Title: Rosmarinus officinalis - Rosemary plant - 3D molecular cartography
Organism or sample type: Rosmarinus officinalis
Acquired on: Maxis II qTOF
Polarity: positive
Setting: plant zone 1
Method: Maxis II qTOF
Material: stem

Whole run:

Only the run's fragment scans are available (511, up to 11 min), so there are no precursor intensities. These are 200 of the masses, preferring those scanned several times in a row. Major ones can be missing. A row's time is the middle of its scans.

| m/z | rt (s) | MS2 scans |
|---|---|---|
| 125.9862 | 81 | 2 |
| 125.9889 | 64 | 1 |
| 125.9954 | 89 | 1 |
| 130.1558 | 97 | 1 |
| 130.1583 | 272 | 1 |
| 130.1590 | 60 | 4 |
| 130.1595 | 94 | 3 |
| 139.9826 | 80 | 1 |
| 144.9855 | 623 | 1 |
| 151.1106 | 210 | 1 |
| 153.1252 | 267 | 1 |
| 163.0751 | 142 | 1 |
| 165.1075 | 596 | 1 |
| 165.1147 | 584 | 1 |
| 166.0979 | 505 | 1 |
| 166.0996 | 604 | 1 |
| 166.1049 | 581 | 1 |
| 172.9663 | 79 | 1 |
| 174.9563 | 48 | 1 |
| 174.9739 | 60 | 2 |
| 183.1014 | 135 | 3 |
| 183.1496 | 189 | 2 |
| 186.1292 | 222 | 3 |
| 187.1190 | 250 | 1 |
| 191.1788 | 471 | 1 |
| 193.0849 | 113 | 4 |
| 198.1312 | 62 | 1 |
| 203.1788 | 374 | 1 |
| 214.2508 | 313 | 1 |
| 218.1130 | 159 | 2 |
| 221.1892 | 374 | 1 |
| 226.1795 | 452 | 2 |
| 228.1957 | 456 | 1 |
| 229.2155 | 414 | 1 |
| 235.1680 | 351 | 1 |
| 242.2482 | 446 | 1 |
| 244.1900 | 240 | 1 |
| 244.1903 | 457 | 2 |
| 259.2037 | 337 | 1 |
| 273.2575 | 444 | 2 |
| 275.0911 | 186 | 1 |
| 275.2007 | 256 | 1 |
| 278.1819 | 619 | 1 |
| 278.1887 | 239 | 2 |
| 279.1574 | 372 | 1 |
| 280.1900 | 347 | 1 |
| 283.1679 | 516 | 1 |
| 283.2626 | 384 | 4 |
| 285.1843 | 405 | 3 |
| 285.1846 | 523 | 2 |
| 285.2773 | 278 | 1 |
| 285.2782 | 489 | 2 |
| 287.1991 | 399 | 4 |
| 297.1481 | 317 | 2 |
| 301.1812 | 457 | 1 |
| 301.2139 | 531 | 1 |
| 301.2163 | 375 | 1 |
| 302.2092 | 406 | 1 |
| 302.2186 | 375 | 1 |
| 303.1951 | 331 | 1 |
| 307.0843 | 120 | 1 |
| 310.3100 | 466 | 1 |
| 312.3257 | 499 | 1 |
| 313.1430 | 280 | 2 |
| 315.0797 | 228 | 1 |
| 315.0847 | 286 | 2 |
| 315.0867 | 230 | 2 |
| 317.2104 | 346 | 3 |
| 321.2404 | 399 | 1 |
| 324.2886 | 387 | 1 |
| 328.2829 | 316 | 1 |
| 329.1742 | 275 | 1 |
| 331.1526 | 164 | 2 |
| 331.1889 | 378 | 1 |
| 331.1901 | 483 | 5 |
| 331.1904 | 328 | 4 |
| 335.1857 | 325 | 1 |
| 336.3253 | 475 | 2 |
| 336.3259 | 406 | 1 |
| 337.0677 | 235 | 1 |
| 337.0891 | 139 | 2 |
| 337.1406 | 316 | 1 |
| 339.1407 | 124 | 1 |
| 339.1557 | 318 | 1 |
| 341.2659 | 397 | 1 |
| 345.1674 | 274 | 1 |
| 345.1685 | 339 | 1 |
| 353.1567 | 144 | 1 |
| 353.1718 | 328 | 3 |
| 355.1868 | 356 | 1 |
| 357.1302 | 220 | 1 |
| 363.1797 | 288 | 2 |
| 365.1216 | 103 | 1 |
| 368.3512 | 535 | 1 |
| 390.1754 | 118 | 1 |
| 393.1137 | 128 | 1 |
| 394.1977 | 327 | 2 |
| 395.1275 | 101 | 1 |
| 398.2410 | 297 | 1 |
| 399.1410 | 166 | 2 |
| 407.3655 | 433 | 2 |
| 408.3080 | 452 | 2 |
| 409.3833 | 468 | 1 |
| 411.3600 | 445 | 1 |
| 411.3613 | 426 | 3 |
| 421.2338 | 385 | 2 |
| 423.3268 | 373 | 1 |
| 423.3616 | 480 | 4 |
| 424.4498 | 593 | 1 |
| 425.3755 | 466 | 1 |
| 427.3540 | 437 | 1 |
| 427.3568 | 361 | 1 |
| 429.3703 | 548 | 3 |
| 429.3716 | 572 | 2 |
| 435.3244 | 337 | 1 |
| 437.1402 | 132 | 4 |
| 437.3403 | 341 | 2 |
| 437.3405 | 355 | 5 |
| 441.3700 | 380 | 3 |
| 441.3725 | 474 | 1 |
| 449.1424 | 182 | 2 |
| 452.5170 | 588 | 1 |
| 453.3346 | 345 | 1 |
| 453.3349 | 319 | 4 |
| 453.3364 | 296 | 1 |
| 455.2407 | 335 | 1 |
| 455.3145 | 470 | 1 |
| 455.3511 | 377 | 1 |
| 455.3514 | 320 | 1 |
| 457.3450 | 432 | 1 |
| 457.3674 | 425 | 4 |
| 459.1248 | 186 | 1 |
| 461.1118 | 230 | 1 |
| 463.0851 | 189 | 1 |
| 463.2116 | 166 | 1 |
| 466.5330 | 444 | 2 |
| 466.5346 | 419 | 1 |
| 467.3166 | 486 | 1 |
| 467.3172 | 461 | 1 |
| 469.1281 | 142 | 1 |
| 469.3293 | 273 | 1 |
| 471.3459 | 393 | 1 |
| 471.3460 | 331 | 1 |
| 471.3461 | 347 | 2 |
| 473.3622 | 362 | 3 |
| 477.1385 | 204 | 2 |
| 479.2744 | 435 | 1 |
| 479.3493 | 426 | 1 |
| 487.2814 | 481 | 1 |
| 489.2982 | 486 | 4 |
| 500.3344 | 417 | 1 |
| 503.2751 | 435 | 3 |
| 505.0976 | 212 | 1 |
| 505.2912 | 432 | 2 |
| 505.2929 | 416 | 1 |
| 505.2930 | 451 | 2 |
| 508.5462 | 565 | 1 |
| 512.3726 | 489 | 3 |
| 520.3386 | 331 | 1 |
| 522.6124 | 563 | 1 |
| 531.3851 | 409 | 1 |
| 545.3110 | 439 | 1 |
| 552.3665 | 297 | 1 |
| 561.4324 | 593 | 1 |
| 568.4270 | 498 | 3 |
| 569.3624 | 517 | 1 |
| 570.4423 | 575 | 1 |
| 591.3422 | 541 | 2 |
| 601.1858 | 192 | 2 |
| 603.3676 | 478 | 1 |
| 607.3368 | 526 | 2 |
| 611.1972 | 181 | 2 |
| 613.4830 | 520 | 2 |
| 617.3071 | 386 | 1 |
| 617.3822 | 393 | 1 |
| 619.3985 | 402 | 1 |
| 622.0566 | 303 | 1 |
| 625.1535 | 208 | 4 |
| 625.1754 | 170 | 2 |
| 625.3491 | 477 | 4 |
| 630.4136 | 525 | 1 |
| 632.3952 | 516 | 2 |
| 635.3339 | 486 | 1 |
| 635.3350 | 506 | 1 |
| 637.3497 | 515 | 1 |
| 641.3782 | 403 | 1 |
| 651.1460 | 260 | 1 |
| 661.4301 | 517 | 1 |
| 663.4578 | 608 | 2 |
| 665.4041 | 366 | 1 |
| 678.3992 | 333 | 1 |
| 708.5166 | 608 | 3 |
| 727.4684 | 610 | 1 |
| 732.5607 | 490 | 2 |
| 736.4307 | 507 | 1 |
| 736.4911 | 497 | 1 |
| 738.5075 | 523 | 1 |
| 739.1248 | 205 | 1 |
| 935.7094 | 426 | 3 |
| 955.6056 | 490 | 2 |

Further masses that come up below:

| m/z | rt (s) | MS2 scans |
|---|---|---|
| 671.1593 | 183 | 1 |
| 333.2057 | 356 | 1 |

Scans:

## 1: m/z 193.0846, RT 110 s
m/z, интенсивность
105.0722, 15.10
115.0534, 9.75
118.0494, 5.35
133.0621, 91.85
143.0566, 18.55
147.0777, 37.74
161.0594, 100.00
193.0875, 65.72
Level 2: Sinapyl alcohol | C11H14O4 | [M+H-H2O]+ | COc1cc(C=CCO)cc(OC)c1O

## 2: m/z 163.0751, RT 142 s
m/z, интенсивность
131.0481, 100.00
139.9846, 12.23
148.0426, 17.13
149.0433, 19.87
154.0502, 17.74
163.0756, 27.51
Neutral losses: CH4O to 131.0481. Likely formula C10H10O2 ([M+H]+, ion C10H11O2+).
Possible structures for C10H10O2 [M+H]+ (probability): Methylcinnamate, COC(=O)C=Cc1ccccc1: 34% | 2-methoxy-5H-chromene, COC1=CC=C2CC=CC=C2O1: 3% | other: 63%

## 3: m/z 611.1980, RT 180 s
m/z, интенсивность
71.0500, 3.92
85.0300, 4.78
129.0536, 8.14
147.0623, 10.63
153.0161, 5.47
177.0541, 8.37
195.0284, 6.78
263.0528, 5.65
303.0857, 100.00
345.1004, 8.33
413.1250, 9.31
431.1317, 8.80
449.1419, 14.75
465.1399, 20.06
Level 2: Hesperidin | C28H34O15 | [M+H]+ | COc1ccc(C2CC(=O)c3c(O)cc(OC4OC(COC5OC(C)C(O)C(O)C5O)C(O)C(O)C4O)cc3O2)cc1O Could also be Neohesperidin (COc1ccc(C2CC(=O)c3c(O)cc(OC4OC(CO)C(O)C(O)C4OC4OC(C)C(O)C(O)C4O)cc3O2)cc1O).

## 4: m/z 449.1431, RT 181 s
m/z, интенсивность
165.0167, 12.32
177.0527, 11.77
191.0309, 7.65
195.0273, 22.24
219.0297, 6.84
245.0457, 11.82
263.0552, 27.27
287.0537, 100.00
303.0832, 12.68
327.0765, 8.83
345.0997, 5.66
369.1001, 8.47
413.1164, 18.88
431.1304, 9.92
Neutral losses: C6H10O4 to 303.0832. Likely formula C22H24O10 ([M+H]+, ion C22H25O10+). This scan alone may not settle the call.

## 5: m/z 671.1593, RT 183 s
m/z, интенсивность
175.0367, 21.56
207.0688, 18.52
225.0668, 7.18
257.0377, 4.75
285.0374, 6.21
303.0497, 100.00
[M+H]+ of C32H30O16; a weak lead is COc1cc(C=CC(=O)OCC2OC(Oc3c(-c4ccc(O)c(O)c4)oc4cc(O)cc(O)c4c3=O)C(O)C(O)C2O)cc(OC)c1O or something close to it.
Possible structures for C32H30O16 [M+H]+ (probability): COc1cc(C=CC(=O)OCC2OC(Oc3c(-c4ccc(O)c(O)c4)oc4cc(O)cc(O)c4c3=O)C(O)C(O)C2O)cc(OC)c1O: 28% | COc1cc(C=CC(=O)OCC2OC(Oc3cc(O)c4c(=O)c(O)c(-c5ccc(O)c(O)c5)oc4c3)C(O)C(O)C2O)cc(OC)c1O (in silico): 7% | COc1cc(C=CC(=O)OCC2OC(Oc3cc4oc(-c5ccc(O)c(O)c5)cc(=O)c4c(O)c3O)C(O)C(O)C2O)cc(OC)c1O (in silico): 4% | other: 61%

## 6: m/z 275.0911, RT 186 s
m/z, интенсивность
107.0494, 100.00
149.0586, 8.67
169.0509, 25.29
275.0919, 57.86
phloretin, O=C(CCc1ccc(O)cc1)c1c(O)cc(O)cc1O; C15H14O5, [M+H]+. No standard was run.
Possible structures for C15H14O5 [M+H]+ (probability): phloretin, O=C(CCc1ccc(O)cc1)c1c(O)cc(O)cc1O: 92% | other: 8%

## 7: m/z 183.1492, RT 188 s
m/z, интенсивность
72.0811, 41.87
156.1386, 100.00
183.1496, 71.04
Likely formula C10H18N2O ([M+H]+, ion C10H19N2O+).

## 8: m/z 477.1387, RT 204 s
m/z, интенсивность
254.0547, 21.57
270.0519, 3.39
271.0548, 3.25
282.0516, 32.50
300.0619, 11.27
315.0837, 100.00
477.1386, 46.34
[M+H]+ of C23H24O11: linaroside, COc1ccc(-c2cc(=O)c3c(O)c(OC)c(OC4OC(CO)C(O)C(O)C4O)cc3o2)cc1, or an isomer much like it. Likely class: Flavonoids.

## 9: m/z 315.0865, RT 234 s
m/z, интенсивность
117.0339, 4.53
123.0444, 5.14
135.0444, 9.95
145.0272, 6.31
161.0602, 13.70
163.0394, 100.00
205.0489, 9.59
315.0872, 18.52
Likely formula C17H14O6 ([M+H]+, ion C17H15O6+).
Possible structures for C17H14O6 [M+H]+ (probability): 3,4-Dihydroxycinnamoyl-(Z)-2-(3,4-dihydroxyphenyl)ethenol, O=C(C=Cc1ccc(O)c(O)c1)OC=Cc1ccc(O)c(O)c1: 7% | salvianolic acid F, O=C(O)C=Cc1ccc(O)c(O)c1C=Cc1ccc(O)c(O)c1: 4% | other: 89%

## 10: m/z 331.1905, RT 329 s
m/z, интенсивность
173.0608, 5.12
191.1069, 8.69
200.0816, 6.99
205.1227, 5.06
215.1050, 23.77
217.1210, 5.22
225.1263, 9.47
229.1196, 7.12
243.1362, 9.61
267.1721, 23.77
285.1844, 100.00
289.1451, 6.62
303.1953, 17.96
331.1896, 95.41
C20H26O4, seen as [M+H]+. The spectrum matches carnosol, CC(C)c1cc2c(c(O)c1O)C13CCCC(C)(C)C1CC2OC3=O (MSI level 2).

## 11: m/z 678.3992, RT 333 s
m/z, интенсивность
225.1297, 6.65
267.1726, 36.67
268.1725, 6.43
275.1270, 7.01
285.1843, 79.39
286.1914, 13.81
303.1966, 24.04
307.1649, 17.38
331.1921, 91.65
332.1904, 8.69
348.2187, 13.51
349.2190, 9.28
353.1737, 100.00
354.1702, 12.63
[2M+NH4]+ of C20H26O4; a weak lead is Carnosol, CC(C)c1cc2c(c(O)c1O)C13CCCC(C)(C)C1CC2OC3=O or something close to it. This ion alone may not settle the call.

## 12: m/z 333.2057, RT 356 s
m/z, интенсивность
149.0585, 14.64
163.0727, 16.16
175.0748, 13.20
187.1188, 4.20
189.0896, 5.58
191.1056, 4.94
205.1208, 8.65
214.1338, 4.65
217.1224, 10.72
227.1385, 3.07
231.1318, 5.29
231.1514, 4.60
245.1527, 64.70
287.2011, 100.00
[M+H]+ of C20H28O4. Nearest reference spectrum Carnosic acid, CC(C)c1cc2c(c(O)c1O)C1(C(=O)O)CCCC(C)(C)C1CC2; the fit is partial, so an isomer is as likely.

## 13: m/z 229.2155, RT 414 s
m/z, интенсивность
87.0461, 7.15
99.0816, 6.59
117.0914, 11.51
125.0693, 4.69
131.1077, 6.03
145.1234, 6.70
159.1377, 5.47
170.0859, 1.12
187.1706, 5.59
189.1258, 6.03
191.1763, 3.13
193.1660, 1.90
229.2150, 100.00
Likely formula C14H28O2 ([M+H]+, ion C14H29O2+).

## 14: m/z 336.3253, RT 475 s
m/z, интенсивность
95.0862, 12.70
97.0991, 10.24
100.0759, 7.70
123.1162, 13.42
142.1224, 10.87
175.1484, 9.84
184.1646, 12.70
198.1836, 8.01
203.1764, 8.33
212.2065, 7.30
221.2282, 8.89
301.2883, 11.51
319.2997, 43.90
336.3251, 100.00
Neutral losses: NH3 to 319.2997, H2O + NH3 to 301.2883. A weak lead: FA 22:2 amide, C22H41NO, [M+H]+.

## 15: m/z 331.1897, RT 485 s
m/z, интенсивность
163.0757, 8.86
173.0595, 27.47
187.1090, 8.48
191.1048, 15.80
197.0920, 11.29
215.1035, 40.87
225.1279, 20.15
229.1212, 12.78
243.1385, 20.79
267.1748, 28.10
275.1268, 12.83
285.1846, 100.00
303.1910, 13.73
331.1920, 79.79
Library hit: carnosol; C20H26O4; [M+H]+; CC(C)c1cc2c(c(O)c1O)C13CCCC(C)(C)C1CC2OC3=O.

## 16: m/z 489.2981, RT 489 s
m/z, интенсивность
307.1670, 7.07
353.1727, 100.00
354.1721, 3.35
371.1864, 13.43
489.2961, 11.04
Likely formula C30H42O4 ([M+Na]+, ion C30H42NaO4+). This ion alone may not settle the call.

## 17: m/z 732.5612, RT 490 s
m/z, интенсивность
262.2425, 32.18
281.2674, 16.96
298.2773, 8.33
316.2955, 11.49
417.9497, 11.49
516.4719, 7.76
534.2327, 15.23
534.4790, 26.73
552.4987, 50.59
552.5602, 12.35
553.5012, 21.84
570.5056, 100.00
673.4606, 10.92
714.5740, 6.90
Likely formula C40H77NO10 ([M+H]+, ion C40H78NO10+).

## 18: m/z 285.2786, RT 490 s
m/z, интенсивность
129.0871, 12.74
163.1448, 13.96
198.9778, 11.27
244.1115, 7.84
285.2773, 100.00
Likely formula C18H36O2 ([M+H]+, ion C18H37O2+).

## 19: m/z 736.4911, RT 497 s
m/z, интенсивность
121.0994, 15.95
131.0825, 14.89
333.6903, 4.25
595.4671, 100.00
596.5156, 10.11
phosphatidylethanolamine; PE 36:6; C41H70NO8P; [M+H]+. Only the total of carbons and double bonds is known.

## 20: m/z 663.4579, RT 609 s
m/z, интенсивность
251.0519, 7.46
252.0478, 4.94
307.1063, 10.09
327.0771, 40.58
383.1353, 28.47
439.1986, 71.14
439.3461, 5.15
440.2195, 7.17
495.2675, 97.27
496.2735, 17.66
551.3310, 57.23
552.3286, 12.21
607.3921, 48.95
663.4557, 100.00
Neutral losses: C4H8 to 607.3921. [M+H]+ of C42H63O4P; best candidate, uncertain: Tris(2,4-di-tert-butylphenyl)phosphate, CC(C)(C)c1ccc(OP(=O)(Oc2ccc(C(C)(C)C)cc2C(C)(C)C)Oc2ccc(C(C)(C)C)cc2C(C)(C)C)c(C(C)(C)C)c1.

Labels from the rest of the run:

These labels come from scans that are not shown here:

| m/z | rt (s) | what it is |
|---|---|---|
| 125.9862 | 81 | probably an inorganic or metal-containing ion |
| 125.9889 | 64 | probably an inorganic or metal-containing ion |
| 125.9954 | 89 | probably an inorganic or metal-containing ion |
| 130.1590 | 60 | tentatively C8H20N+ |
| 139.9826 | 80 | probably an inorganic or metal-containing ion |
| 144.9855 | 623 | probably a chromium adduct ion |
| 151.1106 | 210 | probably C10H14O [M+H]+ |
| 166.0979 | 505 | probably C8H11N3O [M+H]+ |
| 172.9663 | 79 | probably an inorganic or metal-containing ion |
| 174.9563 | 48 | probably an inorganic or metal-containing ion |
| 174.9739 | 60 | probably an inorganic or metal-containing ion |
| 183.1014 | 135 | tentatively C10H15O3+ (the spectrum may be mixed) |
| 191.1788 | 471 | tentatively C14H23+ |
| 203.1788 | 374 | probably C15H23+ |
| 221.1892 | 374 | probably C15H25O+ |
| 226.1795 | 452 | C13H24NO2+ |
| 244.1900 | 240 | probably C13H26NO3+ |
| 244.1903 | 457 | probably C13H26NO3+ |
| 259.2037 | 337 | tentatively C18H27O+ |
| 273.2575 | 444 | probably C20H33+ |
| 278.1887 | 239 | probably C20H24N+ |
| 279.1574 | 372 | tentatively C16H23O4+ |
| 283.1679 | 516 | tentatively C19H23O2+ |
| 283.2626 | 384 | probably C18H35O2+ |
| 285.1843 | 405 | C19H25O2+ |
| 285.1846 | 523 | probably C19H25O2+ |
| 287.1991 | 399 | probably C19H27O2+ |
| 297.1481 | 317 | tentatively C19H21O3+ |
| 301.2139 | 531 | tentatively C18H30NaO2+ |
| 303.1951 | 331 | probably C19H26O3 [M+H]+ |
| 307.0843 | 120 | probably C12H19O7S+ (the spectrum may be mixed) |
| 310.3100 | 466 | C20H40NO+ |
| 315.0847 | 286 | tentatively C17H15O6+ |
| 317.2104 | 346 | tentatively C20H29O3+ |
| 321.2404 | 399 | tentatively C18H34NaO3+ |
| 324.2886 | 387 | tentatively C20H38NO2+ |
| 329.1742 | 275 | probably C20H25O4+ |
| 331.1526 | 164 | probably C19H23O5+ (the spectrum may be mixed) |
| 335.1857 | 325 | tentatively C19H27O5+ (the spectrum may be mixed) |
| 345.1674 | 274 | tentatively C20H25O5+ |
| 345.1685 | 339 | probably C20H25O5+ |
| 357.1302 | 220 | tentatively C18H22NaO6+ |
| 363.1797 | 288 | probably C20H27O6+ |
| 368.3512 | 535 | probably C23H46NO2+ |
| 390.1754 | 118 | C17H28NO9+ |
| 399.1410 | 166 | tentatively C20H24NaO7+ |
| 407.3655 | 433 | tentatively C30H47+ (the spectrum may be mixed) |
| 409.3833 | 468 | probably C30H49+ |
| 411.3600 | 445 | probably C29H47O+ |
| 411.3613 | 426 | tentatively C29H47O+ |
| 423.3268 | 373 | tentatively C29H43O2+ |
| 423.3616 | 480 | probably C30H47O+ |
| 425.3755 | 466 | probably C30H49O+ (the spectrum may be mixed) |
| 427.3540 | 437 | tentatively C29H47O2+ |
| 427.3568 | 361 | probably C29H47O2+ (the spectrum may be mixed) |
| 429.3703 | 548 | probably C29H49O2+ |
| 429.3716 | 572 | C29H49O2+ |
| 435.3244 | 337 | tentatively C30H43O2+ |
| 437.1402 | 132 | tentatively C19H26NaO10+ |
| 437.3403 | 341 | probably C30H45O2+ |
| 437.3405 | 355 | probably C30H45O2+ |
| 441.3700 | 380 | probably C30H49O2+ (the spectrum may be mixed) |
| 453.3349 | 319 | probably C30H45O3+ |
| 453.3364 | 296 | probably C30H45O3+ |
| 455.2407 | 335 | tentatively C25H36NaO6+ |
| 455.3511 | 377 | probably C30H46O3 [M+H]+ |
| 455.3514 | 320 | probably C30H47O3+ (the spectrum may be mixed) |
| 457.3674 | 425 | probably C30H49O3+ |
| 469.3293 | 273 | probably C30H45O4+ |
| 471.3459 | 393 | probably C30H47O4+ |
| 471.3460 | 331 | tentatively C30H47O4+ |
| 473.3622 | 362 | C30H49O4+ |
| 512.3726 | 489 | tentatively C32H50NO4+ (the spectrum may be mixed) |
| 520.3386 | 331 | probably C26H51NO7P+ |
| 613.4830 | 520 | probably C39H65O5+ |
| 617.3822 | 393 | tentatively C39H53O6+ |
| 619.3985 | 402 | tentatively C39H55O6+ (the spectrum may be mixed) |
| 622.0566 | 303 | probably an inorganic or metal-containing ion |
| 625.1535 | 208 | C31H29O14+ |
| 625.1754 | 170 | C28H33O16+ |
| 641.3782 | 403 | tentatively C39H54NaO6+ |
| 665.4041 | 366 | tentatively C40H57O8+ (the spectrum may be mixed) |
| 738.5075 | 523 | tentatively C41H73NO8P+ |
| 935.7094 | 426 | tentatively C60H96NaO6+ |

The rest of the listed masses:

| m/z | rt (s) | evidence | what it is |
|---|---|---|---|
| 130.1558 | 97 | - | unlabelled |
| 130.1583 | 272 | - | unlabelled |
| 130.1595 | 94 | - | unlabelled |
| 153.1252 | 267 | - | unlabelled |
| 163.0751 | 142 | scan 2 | probably C10H10O2 [M+H]+ |
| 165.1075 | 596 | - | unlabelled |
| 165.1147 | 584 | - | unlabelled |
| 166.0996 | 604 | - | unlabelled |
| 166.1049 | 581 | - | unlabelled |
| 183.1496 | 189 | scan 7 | probably C10H18N2O [M+H]+ |
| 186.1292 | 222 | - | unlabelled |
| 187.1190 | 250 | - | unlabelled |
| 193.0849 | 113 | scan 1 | putatively Sinapyl alcohol, C11H14O4 [M+H-H2O]+ |
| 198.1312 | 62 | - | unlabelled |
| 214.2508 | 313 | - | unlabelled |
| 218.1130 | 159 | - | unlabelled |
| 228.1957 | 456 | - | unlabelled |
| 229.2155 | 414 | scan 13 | probably C14H28O2 [M+H]+ |
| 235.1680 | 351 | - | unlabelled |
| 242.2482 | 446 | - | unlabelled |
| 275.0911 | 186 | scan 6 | phloretin, C15H14O5 [M+H]+ |
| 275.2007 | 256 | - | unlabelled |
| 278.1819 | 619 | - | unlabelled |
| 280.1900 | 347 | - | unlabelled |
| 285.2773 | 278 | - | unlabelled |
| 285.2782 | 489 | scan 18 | probably C18H36O2 [M+H]+ |
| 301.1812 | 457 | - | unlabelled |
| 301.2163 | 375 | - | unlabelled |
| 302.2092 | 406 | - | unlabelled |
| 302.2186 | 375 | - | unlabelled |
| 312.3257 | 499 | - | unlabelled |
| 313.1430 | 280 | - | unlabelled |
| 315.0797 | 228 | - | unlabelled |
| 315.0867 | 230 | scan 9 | probably C17H14O6 [M+H]+ |
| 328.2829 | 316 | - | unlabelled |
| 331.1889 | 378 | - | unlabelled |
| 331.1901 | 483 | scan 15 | putatively carnosol, C20H26O4 [M+H]+ |
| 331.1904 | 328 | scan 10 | putatively carnosol, C20H26O4 [M+H]+ |
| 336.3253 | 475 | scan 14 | tentatively FA 22:2 amide, C22H41NO [M+H]+, usually a lab contaminant |
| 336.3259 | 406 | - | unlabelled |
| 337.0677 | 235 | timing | probably [M+Na]+ of the molecule that gives 315.0867 (C17H14O6) |
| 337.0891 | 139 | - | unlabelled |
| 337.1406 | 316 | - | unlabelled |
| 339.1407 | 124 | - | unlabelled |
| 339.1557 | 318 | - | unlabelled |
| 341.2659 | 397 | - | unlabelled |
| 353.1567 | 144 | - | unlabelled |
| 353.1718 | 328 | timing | probably [M+Na]+ of the molecule that gives 331.1904 (putatively carnosol) |
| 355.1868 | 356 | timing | probably [M+Na]+ of the molecule that gives 333.2057 (tentatively Carnosic acid or an isomer) |
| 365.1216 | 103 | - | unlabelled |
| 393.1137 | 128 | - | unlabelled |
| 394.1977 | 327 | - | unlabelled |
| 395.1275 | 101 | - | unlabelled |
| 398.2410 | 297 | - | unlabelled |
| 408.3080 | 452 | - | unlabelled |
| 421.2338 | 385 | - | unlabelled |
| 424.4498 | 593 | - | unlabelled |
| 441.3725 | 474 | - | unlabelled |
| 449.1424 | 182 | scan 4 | probably C22H24O10 [M+H]+ |
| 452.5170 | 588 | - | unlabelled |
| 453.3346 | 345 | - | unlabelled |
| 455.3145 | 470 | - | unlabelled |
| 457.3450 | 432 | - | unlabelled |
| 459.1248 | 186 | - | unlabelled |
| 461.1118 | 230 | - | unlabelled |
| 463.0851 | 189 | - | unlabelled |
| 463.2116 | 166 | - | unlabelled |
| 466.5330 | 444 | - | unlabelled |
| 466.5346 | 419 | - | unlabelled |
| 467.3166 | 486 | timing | probably [M+H]+ of the molecule that gives 489.2982 (C30H42O4) |
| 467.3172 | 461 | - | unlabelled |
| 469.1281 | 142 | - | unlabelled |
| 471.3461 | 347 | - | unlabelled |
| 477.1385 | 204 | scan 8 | linaroside or an isomer, C23H24O11 [M+H]+ |
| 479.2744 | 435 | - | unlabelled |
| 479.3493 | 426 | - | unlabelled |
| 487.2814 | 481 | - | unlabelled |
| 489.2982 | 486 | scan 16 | probably C30H42O4 [M+Na]+ |
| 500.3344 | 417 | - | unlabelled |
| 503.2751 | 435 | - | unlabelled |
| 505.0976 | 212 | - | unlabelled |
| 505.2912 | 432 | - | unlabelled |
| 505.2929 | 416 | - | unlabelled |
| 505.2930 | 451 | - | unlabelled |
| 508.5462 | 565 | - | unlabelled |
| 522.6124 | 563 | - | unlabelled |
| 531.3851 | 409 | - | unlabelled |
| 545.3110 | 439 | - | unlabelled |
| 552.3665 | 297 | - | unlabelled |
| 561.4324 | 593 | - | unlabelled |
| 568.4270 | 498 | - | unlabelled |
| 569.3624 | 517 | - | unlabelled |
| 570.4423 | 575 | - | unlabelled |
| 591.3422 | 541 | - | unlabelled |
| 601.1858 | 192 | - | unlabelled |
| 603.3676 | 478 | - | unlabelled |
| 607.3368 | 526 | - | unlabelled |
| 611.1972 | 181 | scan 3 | putatively Hesperidin or an isomer, C28H34O15 [M+H]+ |
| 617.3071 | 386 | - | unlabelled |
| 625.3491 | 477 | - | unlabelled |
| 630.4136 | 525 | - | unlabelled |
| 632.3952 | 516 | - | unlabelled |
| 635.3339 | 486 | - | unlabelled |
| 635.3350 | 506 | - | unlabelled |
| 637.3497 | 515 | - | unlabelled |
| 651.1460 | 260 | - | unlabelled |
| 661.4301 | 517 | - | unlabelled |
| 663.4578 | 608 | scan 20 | tentatively Tris(2,4-di-tert-butylphenyl)phosphate, C42H63O4P [M+H]+, usually a lab contaminant |
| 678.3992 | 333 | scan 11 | tentatively Carnosol or an isomer, C20H26O4 [2M+NH4]+ |
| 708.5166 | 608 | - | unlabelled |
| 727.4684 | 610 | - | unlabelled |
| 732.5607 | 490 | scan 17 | probably C40H77NO10 [M+H]+ |
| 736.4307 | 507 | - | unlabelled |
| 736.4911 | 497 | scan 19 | PE 36:6, C41H70NO8P [M+H]+ |
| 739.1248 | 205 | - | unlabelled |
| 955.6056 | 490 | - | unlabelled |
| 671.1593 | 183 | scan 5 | tentatively COc1cc(C=CC(=O)OCC2OC(Oc3c(-c4ccc(O)c(O)c4)oc4cc(O)cc(O)c4c3=O)C(O)C(O)C2O)cc(OC)c1O or an isomer, C32H30O16 [M+H]+ |
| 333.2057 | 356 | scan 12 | tentatively Carnosic acid or an isomer, C20H28O4 [M+H]+ |

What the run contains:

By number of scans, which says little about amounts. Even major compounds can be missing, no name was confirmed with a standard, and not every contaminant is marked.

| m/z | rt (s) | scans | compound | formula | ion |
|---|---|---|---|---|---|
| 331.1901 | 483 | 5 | putatively carnosol | C20H26O4 | [M+H]+ |
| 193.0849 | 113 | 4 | putatively Sinapyl alcohol | C11H14O4 | [M+H-H2O]+ |
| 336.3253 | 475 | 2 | tentatively FA 22:2 amide, usually a lab contaminant | C22H41NO | [M+H]+ |
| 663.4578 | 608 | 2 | tentatively Tris(2,4-di-tert-butylphenyl)phosphate, usually a lab contaminant | C42H63O4P | [M+H]+ |
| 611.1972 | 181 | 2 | putatively Hesperidin or an isomer | C28H34O15 | [M+H]+ |
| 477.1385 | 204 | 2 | linaroside or an isomer | C23H24O11 | [M+H]+ |
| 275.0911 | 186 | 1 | phloretin | C15H14O5 | [M+H]+ |
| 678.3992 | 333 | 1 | tentatively Carnosol or an isomer | C20H26O4 | [2M+NH4]+ |
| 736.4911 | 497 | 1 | PE 36:6 | C41H70NO8P | [M+H]+ |
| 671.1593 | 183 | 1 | tentatively COc1cc(C=CC(=O)OCC2OC(Oc3c(-c4ccc(O)c(O)c4)oc4cc(O)cc(O)c4c3=O)C(O)C(O)C2O)cc(OC)c1O or an isomer | C32H30O16 | [M+H]+ |
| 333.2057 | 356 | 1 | tentatively Carnosic acid or an isomer | C20H28O4 | [M+H]+ |